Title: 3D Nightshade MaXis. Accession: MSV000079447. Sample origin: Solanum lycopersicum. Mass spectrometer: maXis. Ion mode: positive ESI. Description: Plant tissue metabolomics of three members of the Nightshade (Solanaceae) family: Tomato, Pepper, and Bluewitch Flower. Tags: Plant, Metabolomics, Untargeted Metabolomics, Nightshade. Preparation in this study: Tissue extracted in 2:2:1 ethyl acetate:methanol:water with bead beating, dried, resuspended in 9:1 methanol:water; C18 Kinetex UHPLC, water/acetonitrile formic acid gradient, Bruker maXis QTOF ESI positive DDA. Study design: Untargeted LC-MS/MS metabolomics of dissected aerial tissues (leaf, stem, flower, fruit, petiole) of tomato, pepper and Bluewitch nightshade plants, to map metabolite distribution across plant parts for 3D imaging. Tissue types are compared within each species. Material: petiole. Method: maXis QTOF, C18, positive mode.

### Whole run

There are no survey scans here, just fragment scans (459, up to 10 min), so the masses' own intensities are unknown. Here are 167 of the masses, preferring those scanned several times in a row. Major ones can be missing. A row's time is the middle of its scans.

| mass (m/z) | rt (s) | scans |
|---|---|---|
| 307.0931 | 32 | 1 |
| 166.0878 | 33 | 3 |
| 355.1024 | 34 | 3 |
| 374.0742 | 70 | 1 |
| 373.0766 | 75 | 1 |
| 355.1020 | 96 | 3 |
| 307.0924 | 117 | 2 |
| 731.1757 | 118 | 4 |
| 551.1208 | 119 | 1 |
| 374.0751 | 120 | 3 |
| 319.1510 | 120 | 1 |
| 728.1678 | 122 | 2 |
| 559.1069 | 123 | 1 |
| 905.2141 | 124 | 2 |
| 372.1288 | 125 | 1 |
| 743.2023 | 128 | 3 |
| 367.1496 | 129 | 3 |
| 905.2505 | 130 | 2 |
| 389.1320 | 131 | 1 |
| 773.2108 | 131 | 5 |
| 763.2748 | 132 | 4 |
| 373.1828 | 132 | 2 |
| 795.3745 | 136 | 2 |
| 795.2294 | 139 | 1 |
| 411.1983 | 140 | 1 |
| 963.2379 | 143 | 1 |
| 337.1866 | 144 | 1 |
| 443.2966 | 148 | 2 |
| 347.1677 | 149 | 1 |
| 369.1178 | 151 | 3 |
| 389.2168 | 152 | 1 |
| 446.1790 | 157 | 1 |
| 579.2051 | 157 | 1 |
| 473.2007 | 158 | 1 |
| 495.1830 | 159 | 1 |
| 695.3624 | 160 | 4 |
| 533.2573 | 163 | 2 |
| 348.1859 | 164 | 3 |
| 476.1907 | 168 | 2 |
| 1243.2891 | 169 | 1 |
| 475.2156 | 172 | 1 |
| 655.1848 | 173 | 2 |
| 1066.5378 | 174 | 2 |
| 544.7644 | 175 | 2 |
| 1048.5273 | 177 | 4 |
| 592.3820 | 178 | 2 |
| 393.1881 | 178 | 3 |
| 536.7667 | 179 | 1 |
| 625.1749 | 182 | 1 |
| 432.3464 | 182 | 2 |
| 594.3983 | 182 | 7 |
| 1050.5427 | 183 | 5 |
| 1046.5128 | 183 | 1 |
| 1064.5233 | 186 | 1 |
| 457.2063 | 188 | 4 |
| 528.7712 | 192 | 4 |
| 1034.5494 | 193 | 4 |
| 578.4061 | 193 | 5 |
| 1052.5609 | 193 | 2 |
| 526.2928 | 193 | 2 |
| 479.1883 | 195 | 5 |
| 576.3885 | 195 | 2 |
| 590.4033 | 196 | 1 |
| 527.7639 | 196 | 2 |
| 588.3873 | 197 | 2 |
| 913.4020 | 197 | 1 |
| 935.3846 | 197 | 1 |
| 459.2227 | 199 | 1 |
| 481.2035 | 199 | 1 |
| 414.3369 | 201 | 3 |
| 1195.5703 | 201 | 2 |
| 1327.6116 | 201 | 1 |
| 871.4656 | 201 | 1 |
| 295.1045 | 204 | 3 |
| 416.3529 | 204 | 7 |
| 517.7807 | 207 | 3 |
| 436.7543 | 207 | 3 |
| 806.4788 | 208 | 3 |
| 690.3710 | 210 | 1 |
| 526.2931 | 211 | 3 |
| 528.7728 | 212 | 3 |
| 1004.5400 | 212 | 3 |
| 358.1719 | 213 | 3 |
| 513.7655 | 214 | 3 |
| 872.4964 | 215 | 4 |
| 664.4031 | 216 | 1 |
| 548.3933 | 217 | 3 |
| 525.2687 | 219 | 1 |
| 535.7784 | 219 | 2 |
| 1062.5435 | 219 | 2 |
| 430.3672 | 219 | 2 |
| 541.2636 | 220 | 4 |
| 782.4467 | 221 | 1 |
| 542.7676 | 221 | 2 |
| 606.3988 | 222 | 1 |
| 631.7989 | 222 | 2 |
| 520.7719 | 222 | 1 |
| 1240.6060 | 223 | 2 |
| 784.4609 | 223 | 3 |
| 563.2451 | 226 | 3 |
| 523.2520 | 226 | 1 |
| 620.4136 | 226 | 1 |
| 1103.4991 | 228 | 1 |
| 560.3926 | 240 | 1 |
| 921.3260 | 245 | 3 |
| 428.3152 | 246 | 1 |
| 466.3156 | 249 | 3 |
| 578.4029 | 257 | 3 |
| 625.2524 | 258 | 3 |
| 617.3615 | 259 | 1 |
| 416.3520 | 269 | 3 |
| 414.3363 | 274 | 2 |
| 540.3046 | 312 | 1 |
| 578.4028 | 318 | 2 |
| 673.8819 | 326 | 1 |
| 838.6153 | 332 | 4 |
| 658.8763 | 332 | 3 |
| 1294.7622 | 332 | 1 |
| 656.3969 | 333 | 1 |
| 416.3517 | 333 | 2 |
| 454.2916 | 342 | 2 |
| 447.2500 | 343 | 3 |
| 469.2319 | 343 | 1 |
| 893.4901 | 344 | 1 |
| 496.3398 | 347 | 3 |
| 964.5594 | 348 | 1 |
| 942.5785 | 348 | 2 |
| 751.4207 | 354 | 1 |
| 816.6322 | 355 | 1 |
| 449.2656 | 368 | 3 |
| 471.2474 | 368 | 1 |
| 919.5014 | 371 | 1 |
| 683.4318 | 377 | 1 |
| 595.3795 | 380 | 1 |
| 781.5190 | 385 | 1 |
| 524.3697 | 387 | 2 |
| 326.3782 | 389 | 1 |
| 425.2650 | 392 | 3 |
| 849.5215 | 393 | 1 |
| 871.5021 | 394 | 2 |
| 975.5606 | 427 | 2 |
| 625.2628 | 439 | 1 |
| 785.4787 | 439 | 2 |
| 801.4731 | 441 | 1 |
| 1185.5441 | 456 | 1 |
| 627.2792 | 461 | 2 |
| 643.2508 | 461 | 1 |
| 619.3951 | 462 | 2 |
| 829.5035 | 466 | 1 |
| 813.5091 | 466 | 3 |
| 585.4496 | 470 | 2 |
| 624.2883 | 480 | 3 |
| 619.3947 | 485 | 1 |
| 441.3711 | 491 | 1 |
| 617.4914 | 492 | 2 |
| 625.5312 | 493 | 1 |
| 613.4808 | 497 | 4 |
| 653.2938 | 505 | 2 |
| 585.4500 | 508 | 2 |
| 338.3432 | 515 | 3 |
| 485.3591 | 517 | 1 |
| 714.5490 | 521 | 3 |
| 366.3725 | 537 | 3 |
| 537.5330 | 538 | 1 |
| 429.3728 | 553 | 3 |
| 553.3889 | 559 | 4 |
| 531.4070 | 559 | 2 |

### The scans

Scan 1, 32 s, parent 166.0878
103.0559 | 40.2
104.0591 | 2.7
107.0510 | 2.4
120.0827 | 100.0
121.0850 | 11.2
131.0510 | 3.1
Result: Putatively Phenylalanine (C9H11NO2, [M+H]+): NC(Cc1ccccc1)C(=O)O. Compound class: Organic acids and derivatives > Carboxylic acids and derivatives.
Fragment ions:
- 103.0559 C8H7+ (CH5NO2 lost)
- 107.0510 C7H7O+ (C2H5NO lost)
- 120.0827 C8H10N+ (CH2O2 lost)
- 131.0510 C9H7O+ (H2O + NH3 lost)

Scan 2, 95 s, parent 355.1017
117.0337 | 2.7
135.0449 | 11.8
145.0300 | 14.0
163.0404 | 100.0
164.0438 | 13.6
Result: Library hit: Chlorogenic Acid; C16H18O9; [M+H]+; O=C(C=Cc1ccc(O)c(O)c1)OC1CC(O)(C(=O)O)CC(O)C1O. Ambiguous: Cryptochlorogenic acid (O=C(C=Cc1ccc(O)c(O)c1)OC1C(O)CC(O)(C(=O)O)CC1O) fits too. Belongs to Organic oxygen compounds / Organooxygen compounds.
Fragment ions:
- 117.0337 C8H5O+
- 135.0449 C8H7O2+
- 145.0300 C9H5O2+
- 163.0404 C9H7O3+ (C7H12O6 lost)

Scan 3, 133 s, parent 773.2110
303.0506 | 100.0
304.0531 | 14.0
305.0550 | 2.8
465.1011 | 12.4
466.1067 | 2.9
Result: [M+H]+ of C33H40O21; a weak lead is CC1OC(OCC2OC(Oc3cc(O)c4c(=O)c(OC5OC(CO)C(O)C(O)C5O)c(-c5ccc(O)c(O)c5)oc4c3)C(O)C(O)C2O)C(O)C(O)C1O or something close to it. Likely class: Flavonoids.
Fragment ions:
- 303.0506 C15H11O7+

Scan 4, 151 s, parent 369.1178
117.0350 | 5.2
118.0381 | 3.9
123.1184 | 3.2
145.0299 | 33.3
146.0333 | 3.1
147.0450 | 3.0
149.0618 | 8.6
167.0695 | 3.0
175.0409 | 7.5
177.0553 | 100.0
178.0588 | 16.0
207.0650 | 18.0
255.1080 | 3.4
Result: Level 3: C17H20O9 | [M+H]+ | 4-Feruloylquinic acid or isomer | COc1cc(C=CC(=O)OC2C(O)CC(O)(C(=O)O)CC2O)ccc1O Alternative with the same formula: 3-O-Feruloylquinic acid (COc1cc(C=CC(=O)OC2CC(O)(C(=O)O)CC(O)C2O)ccc1O). (Organic oxygen compounds > Organooxygen compounds).
Fragment ions:
- 117.0350 C8H5O+
- 145.0299 C9H5O2+
- 149.0618 C9H9O2+
- 177.0553 C10H9O3+ (C7H12O6 lost)

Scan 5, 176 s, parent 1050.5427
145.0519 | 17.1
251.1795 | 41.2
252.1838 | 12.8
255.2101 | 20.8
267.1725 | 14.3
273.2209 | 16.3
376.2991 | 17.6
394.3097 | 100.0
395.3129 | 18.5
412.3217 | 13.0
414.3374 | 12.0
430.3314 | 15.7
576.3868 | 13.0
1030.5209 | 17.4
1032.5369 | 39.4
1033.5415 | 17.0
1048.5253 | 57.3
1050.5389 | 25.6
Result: Likely formula C50H83NO22 ([M+H]+, ion C50H84NO22+). Likely class: Steroids and steroid derivatives. A better scan would help confirm this.
Fragment ions:
- 145.0519 C6H9O4+
- 251.1795 C19H23+
- 273.2209 C19H29O+
- 1032.5369 C50H82NO21+ (H2O lost)

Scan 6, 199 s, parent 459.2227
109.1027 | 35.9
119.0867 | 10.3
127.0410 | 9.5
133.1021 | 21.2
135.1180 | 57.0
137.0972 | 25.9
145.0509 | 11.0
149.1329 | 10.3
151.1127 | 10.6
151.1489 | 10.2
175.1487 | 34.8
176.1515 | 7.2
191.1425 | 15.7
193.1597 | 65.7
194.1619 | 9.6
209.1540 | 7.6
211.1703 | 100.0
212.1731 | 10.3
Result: [M+H]+ of C22H34O10; a weak lead is CC1=CC(=O)CC(C)(C)C1CCC(C)OC1OC(COC(=O)CC(=O)O)C(O)C(O)C1O or something close to it. Likely class: Fatty Acyls.
Fragment ions:
- 109.1027 C8H13+
- 119.0867 C9H11+
- 127.0410 C6H7O3+
- 133.1021 C10H13+
- 135.1180 C10H15+
- 137.0972 C9H13O+
- 145.0509 C6H9O4+
- 149.1329 C11H17+
- 151.1127 C10H15O+
- 151.1489 C11H19+
- 175.1487 C13H19+
- 193.1597 C13H21O+
- 209.1540 C13H21O2+
- 211.1703 C13H23O2+

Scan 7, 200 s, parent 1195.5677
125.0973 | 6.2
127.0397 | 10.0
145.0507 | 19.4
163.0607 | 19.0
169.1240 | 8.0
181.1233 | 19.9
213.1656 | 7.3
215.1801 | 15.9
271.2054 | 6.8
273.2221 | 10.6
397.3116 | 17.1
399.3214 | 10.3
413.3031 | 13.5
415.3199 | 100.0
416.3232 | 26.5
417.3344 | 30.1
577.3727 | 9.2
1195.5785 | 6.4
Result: [M+H-H2O]+ of C56H92O28; a weak lead is CC(CCC1(O)OC2CC3C4CC=C5CC(OC6OC(CO)C(OC7OC(CO)C(O)C(OC8OCC(O)C(O)C8O)C7OC7OC(CO)C(O)C(O)C7O)C(O)C6O)CCC5(C)C4CCC3(C)C2C1C)COC1OC(CO)C(O)C(O)C1O or something close to it. Likely class: Steroids and steroid derivatives.
Fragment ions:
- 125.0973 C8H13O+
- 127.0397 C6H7O3+
- 145.0507 C6H9O4+
- 163.0607 C6H11O5+
- 169.1240 C10H17O2+
- 181.1233 C11H17O2+
- 213.1656 C16H21+
- 215.1801 C16H23+
- 271.2054 C19H27O+
- 273.2221 C19H29O+
- 397.3116 C27H41O2+
- 415.3199 C27H43O3+
- 1195.5785 C56H91O27+ (precursor)

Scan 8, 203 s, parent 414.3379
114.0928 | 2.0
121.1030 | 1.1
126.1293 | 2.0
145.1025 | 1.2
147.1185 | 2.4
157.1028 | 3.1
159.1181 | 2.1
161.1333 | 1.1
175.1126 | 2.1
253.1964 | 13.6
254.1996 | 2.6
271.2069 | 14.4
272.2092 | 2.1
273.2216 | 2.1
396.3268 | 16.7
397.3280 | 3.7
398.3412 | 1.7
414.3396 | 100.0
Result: [M+H]+ of Solasodine (C27H43NO2); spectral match. CC1CCC2(NC1)OC1CC3C4CC=C5CC(O)CCC5(C)C4CCC3(C)C1C2C. Compound class: Lipids and lipid-like molecules / Steroids and steroid derivatives.
Fragment ions:
- 126.1293 C8H16N+
- 147.1185 C11H15+
- 157.1028 C12H13+
- 159.1181 C12H15+
- 175.1126 C12H15O+
- 253.1964 C19H25+ (C8H19NO2 lost)
- 271.2069 C19H27O+ (C8H17NO lost)
- 396.3268 C27H42NO+ (H2O lost)
- 414.3396 C27H44NO2+ (precursor)

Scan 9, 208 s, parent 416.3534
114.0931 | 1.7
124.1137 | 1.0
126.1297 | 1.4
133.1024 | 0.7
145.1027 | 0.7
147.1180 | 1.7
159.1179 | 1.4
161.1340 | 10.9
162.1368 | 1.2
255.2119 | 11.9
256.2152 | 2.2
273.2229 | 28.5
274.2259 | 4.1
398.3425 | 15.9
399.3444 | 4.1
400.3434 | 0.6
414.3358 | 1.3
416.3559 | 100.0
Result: [M+H]+, C27H45NO2, CC1CCC2(NC1)OC1CC3C4CCC5CC(O)CCC5(C)C4CCC3(C)C1C2C, Tomatidine [level 2]. (Lipids and lipid-like molecules > Steroids and steroid derivatives).
Fragment ions:
- 114.0931 C6H12NO+
- 124.1137 C8H14N+
- 126.1297 C8H16N+
- 145.1027 C11H13+
- 147.1180 C11H15+
- 159.1179 C12H15+
- 161.1340 C12H17+
- 255.2119 C19H27+ (C8H19NO2 lost)
- 273.2229 C19H29O+ (C8H17NO lost)
- 398.3425 C27H44NO+ (H2O lost)
- 416.3559 C27H46NO2+ (precursor)

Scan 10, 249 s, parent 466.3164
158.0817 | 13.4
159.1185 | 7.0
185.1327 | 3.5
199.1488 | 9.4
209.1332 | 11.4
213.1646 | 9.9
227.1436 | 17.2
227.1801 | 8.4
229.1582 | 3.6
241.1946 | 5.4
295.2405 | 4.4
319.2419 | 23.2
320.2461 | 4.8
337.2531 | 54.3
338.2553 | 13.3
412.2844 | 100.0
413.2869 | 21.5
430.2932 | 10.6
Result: Tentative: glycocholic acid (C26H43NO6, [M+H]+), CC(CCC(=O)NCC(=O)O)C1CCC2C3C(O)CC4CC(O)CCC4(C)C3CC(O)C12C, or a close isomer. Belongs to Lipids and lipid-like molecules > Steroids and steroid derivatives.
Fragment ions:
- 158.0817 C7H12NO3+
- 159.1185 C12H15+
- 185.1327 C14H17+
- 199.1488 C15H19+
- 209.1332 C16H17+
- 213.1646 C16H21+
- 227.1436 C16H19O+
- 227.1801 C17H23+
- 319.2419 C24H31+
- 337.2531 C24H33O+

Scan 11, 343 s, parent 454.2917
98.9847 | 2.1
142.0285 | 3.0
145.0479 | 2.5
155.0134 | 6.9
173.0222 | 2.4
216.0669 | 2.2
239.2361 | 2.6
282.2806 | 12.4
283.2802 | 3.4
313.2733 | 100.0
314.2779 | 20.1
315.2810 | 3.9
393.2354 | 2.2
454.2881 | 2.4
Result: LPE 16:0, C21H44NO7P, [M+H]+; lysophosphatidylethanolamine by its class-specific fragments.
Fragment ions:
- 282.2806 C18H36NO+ (C3H9O6P lost)
- 313.2733 C19H37O3+ (C2H8NO4P lost)

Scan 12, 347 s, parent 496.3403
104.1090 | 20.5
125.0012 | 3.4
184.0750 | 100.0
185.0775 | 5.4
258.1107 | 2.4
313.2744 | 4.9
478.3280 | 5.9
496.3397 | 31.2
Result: Fragments are those of a lysophosphatidylcholine. Mass fits LPC 16:0, C24H50NO7P, as [M+H]+.
Fragment ions:
- 104.1090 C5H14NO+
- 184.0750 C5H15NO4P+
- 313.2744 C19H37O3+ (C5H14NO4P lost)
- 496.3397 C24H51NO7P+ (precursor)

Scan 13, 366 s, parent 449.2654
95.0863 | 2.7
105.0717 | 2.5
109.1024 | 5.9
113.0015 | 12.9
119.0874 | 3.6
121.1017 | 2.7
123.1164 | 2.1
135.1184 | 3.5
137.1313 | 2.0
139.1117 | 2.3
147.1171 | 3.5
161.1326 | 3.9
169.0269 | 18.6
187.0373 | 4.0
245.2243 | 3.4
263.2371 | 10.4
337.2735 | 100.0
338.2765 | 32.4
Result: [M+H]+ of C22H41O7P; a weak lead is CCCCCC=CCC=CCCCCCCCC(=O)OCC(O)COP(=O)(O)OC or something close to it. Likely class: Glycerophospholipids.
Fragment ions:
- 109.1024 C8H13+
- 113.0015 CH6O4P+
- 169.0269 C4H10O5P+
- 263.2371 C18H31O+ (C4H11O6P lost)
- 337.2735 C21H37O3+ (CH5O4P lost)

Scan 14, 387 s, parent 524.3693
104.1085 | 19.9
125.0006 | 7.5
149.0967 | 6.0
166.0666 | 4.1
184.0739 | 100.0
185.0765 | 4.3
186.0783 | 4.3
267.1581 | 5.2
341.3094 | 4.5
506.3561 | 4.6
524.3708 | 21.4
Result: Level 3: LPC 18:0 | C26H54NO7P | [M+H]+.
Fragment ions:
- 104.1085 C5H14NO+
- 125.0006 C2H6O4P+
- 149.0967 C10H13O+
- 166.0666 C12H8N+
- 184.0739 C5H15NO4P+
- 341.3094 C21H41O3+ (C5H14NO4P lost)
- 524.3708 C26H55NO7P+ (precursor)

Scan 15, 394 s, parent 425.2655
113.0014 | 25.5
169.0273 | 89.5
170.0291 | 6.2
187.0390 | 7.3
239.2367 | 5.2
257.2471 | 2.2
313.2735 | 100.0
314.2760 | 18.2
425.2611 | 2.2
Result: [M+H]+ of C20H41O7P; a weak lead is CCCCCCCCCCCCCCCC(=O)OCC(O)COP(=O)(O)OC or something close to it. Likely class: Glycerophospholipids.
Fragment ions:
- 113.0014 CH6O4P+
- 169.0273 C4H10O5P+
- 239.2367 C16H31O+ (C4H11O6P lost)
- 313.2735 C19H37O3+ (CH5O4P lost)

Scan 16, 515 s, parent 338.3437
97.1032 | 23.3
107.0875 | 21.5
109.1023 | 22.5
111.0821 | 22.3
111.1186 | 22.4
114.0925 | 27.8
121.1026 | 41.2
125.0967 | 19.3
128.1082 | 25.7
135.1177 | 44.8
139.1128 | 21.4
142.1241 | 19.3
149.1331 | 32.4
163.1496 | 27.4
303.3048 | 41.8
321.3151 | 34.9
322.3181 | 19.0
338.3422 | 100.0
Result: [M+H]+ of FA 22:1 amide, C22H43NO.
Fragment ions:
- 97.1032 C7H13+
- 107.0875 C8H11+
- 109.1023 C8H13+
- 111.0821 C7H11O+
- 111.1186 C8H15+
- 114.0925 C6H12NO+
- 121.1026 C9H13+
- 125.0967 C8H13O+
- 128.1082 C7H14NO+
- 135.1177 C10H15+
- 139.1128 C9H15O+ (C13H29N lost)
- 142.1241 C8H16NO+ (C14H28 lost)
- 149.1331 C11H17+
- 163.1496 C12H19+
- 303.3048 C22H39+ (H2O + NH3 lost)
- 321.3151 C22H41O+ (NH3 lost)
- 338.3422 C22H44NO+ (precursor)

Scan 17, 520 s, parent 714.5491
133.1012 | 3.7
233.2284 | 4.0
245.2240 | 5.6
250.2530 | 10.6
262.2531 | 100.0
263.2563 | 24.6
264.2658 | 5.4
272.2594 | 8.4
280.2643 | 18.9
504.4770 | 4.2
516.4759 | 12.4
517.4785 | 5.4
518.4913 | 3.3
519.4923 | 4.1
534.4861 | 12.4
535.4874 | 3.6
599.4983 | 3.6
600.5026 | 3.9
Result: A weak lead: HexCer 34:2;O3, C40H75NO9, [M+H]+.
Fragment ions:
- 250.2530 C17H32N+
- 262.2531 C18H32N+
- 272.2594 C16H34NO2+
- 280.2643 C18H34NO+
- 504.4770 C33H62NO2+
- 519.4923 C38H63+

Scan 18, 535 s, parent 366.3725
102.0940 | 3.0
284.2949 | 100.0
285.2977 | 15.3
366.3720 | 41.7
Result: [M+H]+ of C24H47NO; probably N-cyclohexyloctadecanamide, CCCCCCCCCCCCCCCCCC(=O)NC1CCCCC1 or a near isomer. Likely class: Fatty Acyls.
Fragment ions:
- 284.2949 C18H38NO+ (C6H10 lost)
- 366.3720 C24H48NO+ (precursor)

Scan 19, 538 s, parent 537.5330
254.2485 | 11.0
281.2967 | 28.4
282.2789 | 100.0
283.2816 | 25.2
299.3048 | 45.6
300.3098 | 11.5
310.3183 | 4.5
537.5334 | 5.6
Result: [M+H]+ of C34H68N2O2; a weak lead is N-[2-(hexadecanoylamino)ethyl]hexadecanamide, CCCCCCCCCCCCCCCC(=O)NCCNC(=O)CCCCCCCCCCCCCCC or something close to it. Likely class: Fatty Acyls.
Fragment ions:
- 254.2485 C16H32NO+
- 281.2967 C18H37N2+
- 282.2789 C18H36NO+
- 537.5334 C34H69N2O2+ (precursor)

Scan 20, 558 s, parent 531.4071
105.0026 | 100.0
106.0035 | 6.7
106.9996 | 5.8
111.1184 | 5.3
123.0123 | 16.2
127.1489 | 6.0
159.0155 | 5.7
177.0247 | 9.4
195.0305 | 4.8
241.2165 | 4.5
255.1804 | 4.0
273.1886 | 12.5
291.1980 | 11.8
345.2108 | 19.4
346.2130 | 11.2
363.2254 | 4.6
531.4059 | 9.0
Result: [M+H]+ of C30H58O5S; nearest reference CCCCCCCCCCCCOC(=O)CCSCCC(=O)OCCCCCCC(O)CCCCC, or a close isomer. The spectrum does not place double bonds or branches. Belongs to Carboxylic acids and derivatives.
Fragment ions:
- 105.0026 C3H5O2S+
- 111.1184 C8H15+
- 123.0123 C3H7O3S+
- 127.1489 C9H19+
- 241.2165 C15H29O2+
- 291.1980 C18H27O3+
- 345.2108 C18H33O4S+ (C12H26O lost)
- 363.2254 C18H35O5S+ (C12H24 lost)
- 531.4059 C30H59O5S+ (precursor)

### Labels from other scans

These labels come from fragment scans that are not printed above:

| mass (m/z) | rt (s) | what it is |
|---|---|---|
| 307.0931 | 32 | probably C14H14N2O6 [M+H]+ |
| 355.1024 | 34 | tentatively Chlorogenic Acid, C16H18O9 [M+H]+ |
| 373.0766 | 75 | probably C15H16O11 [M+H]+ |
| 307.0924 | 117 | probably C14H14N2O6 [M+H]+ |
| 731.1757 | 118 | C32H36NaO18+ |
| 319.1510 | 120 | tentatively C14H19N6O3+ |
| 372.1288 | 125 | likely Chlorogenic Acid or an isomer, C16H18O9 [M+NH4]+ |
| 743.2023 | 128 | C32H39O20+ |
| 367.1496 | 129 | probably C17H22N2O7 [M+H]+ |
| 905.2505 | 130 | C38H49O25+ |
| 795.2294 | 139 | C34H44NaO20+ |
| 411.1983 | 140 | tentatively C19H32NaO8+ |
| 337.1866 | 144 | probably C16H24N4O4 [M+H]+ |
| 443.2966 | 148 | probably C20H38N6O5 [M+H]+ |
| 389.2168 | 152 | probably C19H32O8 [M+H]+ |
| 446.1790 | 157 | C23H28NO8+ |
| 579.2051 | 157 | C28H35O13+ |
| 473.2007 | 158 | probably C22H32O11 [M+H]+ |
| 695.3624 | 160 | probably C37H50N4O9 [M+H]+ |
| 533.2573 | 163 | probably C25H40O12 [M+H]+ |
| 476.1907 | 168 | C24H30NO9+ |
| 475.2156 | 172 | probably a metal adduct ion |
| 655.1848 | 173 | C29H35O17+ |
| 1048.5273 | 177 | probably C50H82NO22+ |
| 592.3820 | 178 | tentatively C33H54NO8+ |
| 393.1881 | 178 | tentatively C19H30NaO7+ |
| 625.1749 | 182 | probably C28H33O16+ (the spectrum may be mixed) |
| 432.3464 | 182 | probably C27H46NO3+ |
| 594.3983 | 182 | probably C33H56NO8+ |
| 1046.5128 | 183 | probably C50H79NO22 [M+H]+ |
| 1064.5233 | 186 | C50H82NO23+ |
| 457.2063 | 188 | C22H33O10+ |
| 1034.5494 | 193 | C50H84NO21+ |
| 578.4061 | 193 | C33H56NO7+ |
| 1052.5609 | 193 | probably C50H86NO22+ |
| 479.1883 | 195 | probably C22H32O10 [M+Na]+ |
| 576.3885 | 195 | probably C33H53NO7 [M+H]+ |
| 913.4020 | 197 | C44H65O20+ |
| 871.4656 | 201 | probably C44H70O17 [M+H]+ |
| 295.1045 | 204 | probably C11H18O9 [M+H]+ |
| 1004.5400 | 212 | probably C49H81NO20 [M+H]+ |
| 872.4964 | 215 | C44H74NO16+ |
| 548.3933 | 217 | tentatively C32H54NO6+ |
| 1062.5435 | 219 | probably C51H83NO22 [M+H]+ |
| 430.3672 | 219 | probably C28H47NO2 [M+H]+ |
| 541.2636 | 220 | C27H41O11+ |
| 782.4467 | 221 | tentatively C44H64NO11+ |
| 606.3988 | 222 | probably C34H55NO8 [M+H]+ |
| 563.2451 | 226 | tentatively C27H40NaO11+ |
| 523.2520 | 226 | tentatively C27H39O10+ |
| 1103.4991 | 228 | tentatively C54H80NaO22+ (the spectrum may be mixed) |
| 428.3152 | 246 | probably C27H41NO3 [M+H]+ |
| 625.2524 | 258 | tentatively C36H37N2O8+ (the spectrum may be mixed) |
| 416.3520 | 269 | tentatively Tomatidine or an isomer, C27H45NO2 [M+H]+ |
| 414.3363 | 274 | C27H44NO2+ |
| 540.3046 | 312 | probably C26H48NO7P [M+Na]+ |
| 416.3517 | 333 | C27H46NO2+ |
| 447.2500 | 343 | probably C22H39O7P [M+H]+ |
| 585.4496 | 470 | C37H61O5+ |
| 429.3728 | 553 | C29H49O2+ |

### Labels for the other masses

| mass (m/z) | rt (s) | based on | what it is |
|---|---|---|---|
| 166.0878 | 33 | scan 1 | putatively Phenylalanine, C9H11NO2 [M+H]+ |
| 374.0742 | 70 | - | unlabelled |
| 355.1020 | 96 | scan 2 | putatively Chlorogenic Acid or an isomer, C16H18O9 [M+H]+ |
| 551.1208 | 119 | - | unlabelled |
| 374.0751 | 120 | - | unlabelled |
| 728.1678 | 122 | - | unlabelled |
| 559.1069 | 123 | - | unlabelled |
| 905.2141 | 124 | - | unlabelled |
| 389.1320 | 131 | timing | probably [M+Na]+ of the molecule that gives 367.1496 (C17H22N2O7) |
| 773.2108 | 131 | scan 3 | tentatively CC1OC(OCC2OC(Oc3cc(O)c4c(=O)c(OC5OC(CO)C(O)C(O)C5O)c(-c5ccc(O)c(O)c5)oc4c3)C(O)C(O)C2O)C(O)C(O)C1O or an isomer, C33H40O21 [M+H]+ |
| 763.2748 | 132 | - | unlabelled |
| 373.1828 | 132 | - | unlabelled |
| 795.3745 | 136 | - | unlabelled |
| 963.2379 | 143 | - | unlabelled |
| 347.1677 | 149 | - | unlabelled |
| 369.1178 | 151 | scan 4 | tentatively 4-Feruloylquinic acid or an isomer, C17H20O9 [M+H]+ |
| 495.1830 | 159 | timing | probably [M+Na]+ of the molecule that gives 473.2007 (C22H32O11) |
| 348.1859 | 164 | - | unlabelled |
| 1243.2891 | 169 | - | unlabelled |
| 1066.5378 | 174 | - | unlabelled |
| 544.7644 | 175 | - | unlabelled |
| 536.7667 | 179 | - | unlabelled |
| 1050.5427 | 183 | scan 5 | probably C50H83NO22 [M+H]+ |
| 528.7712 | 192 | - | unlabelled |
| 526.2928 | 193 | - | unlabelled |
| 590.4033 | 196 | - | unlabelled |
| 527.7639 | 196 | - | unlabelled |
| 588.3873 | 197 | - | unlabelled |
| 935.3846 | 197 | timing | probably [2M+Na]+ of the molecule that gives 479.1883 (C22H32O10) |
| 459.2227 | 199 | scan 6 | tentatively CC1=CC(=O)CC(C)(C)C1CCC(C)OC1OC(COC(=O)CC(=O)O)C(O)C(O)C1O or an isomer, C22H34O10 [M+H]+ |
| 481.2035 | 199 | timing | probably [M+Na]+ of the molecule that gives 459.2227 (C22H34O10) |
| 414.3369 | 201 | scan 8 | putatively Solasodine, C27H43NO2 [M+H]+ |
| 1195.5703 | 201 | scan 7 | tentatively CC(CCC1(O)OC2CC3C4CC=C5CC(OC6OC(CO)C(OC7OC(CO)C(O)C(OC8OCC(O)C(O)C8O)C7OC7OC(CO)C(O)C(O)C7O)C(O)C6O)CCC5(C)C4CCC3(C)C2C1C)COC1OC(CO)C(O)C(O)C1O or an isomer, C56H92O28 [M+H-H2O]+ |
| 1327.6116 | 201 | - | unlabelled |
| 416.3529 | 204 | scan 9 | putatively Tomatidine, C27H45NO2 [M+H]+ |
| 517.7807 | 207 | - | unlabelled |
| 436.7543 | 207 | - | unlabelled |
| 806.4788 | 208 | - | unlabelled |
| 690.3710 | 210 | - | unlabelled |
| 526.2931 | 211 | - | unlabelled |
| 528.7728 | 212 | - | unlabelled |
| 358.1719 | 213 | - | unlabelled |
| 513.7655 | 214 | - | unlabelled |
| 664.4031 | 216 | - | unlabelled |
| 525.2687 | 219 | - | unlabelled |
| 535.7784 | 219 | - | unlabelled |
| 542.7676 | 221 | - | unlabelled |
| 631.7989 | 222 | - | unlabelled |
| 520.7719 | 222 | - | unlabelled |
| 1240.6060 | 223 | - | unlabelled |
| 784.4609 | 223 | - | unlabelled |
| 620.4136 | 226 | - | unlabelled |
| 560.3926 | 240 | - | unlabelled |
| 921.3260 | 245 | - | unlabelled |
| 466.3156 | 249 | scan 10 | tentatively glycocholic acid or an isomer, C26H43NO6 [M+H]+ |
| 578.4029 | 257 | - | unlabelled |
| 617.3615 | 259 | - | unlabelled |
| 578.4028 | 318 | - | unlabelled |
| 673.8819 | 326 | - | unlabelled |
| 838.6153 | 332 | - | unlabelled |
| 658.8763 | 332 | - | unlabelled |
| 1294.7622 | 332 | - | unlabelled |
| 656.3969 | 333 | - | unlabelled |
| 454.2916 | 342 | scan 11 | LPE 16:0, C21H44NO7P [M+H]+ |
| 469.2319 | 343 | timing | probably [M+Na]+ of the molecule that gives 447.2500 (C22H39O7P) |
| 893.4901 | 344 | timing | probably [2M+H]+ of the molecule that gives 447.2500 (C22H39O7P) |
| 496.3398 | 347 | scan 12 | LPC 16:0, C24H50NO7P [M+H]+ |
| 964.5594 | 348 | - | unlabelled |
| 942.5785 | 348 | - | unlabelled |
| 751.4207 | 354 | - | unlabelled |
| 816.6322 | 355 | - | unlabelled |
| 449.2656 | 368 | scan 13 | tentatively CCCCCC=CCC=CCCCCCCCC(=O)OCC(O)COP(=O)(O)OC or an isomer, C22H41O7P [M+H]+ |
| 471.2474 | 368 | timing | probably [M+Na]+ of the molecule that gives 449.2656 (tentatively CCCCCC=CCC=CCCCCCCCC(=O)OCC(O)COP(=O)(O)OC or an isomer) |
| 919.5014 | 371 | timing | probably [2M+Na]+ of the molecule that gives 449.2656 (tentatively CCCCCC=CCC=CCCCCCCCC(=O)OCC(O)COP(=O)(O)OC or an isomer) |
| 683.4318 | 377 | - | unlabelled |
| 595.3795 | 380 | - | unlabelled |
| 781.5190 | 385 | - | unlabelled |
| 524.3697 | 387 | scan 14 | LPC 18:0, C26H54NO7P [M+H]+ |
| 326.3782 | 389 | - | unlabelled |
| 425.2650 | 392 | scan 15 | tentatively CCCCCCCCCCCCCCCC(=O)OCC(O)COP(=O)(O)OC or an isomer, C20H41O7P [M+H]+ |
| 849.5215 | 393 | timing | probably [2M+H]+ of the molecule that gives 425.2650 (tentatively CCCCCCCCCCCCCCCC(=O)OCC(O)COP(=O)(O)OC or an isomer) |
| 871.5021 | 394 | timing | probably [2M+Na]+ of the molecule that gives 425.2650 (tentatively CCCCCCCCCCCCCCCC(=O)OCC(O)COP(=O)(O)OC or an isomer) |
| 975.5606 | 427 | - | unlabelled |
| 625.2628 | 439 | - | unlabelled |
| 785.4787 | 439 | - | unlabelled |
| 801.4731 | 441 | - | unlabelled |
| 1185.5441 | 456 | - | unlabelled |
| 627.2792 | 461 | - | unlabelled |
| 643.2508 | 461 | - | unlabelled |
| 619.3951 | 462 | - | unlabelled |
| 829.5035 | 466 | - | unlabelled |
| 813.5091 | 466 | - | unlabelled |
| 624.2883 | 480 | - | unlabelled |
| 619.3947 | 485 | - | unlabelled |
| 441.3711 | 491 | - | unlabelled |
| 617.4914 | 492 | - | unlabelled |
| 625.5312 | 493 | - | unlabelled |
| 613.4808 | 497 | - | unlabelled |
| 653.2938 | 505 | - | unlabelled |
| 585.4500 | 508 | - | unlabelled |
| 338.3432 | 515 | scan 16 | FA 22:1 amide, C22H43NO [M+H]+, usually a lab contaminant |
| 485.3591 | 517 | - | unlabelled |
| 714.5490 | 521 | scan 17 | tentatively HexCer 34:2;O3, C40H75NO9 [M+H]+ |
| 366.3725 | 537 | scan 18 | likely N-cyclohexyloctadecanamide or an isomer, C24H47NO [M+H]+, usually a lab contaminant |
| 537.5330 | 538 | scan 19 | tentatively N-[2-(hexadecanoylamino)ethyl]hexadecanamide or an isomer, C34H68N2O2 [M+H]+, usually a lab contaminant |
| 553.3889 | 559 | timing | probably [M+Na]+ of the molecule that gives 531.4070 (tentatively CCCCCCCCCCCCOC(=O)CCSCCC(=O)OCCCCCCC(O)CCCCC or an isomer), usually a lab contaminant |
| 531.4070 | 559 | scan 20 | tentatively CCCCCCCCCCCCOC(=O)CCSCCC(=O)OCCCCCCC(O)CCCCC or an isomer, C30H58O5S [M+H]+, usually a lab contaminant |

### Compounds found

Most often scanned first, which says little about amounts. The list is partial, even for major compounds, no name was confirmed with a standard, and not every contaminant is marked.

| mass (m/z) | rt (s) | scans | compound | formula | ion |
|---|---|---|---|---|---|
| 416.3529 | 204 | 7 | putatively Tomatidine | C27H45NO2 | [M+H]+ |
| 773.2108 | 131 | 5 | tentatively CC1OC(OCC2OC(Oc3cc(O)c4c(=O)c(OC5OC(CO)C(O)C(O)C5O)c(-c5ccc(O)c(O)c5)oc4c3)C(O)C(O)C2O)C(O)C(O)C1O or an isomer | C33H40O21 | [M+H]+ |
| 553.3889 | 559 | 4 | tentatively CCCCCCCCCCCCOC(=O)CCSCCC(=O)OCCCCCCC(O)CCCCC or an isomer, usually a lab contaminant | C30H58O5S | probably [M+Na]+ |
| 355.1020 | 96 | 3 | putatively Chlorogenic Acid or an isomer | C16H18O9 | [M+H]+ |
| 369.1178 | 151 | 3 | tentatively 4-Feruloylquinic acid or an isomer | C17H20O9 | [M+H]+ |
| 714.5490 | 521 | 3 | tentatively HexCer 34:2;O3 | C40H75NO9 | [M+H]+ |
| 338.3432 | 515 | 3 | FA 22:1 amide, usually a lab contaminant | C22H43NO | [M+H]+ |
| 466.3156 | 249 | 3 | tentatively glycocholic acid or an isomer | C26H43NO6 | [M+H]+ |
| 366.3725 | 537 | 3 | likely N-cyclohexyloctadecanamide or an isomer, usually a lab contaminant | C24H47NO | [M+H]+ |
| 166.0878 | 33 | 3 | putatively Phenylalanine | C9H11NO2 | [M+H]+ |
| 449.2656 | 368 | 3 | tentatively CCCCCC=CCC=CCCCCCCCC(=O)OCC(O)COP(=O)(O)OC or an isomer | C22H41O7P | [M+H]+ |
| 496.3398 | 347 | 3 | LPC 16:0 | C24H50NO7P | [M+H]+ |
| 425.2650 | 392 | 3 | tentatively CCCCCCCCCCCCCCCC(=O)OCC(O)COP(=O)(O)OC or an isomer | C20H41O7P | [M+H]+ |
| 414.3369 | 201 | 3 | putatively Solasodine | C27H43NO2 | [M+H]+ |
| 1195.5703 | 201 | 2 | tentatively CC(CCC1(O)OC2CC3C4CC=C5CC(OC6OC(CO)C(OC7OC(CO)C(O)C(OC8OCC(O)C(O)C8O)C7OC7OC(CO)C(O)C(O)C7O)C(O)C6O)CCC5(C)C4CCC3(C)C2C1C)COC1OC(CO)C(O)C(O)C1O or an isomer | C56H92O28 | [M+H-H2O]+ |
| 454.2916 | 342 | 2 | LPE 16:0 | C21H44NO7P | [M+H]+ |
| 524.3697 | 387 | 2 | LPC 18:0 | C26H54NO7P | [M+H]+ |
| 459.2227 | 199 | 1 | tentatively CC1=CC(=O)CC(C)(C)C1CCC(C)OC1OC(COC(=O)CC(=O)O)C(O)C(O)C1O or an isomer | C22H34O10 | [M+H]+ |
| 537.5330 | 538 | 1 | tentatively N-[2-(hexadecanoylamino)ethyl]hexadecanamide or an isomer, usually a lab contaminant | C34H68N2O2 | [M+H]+ |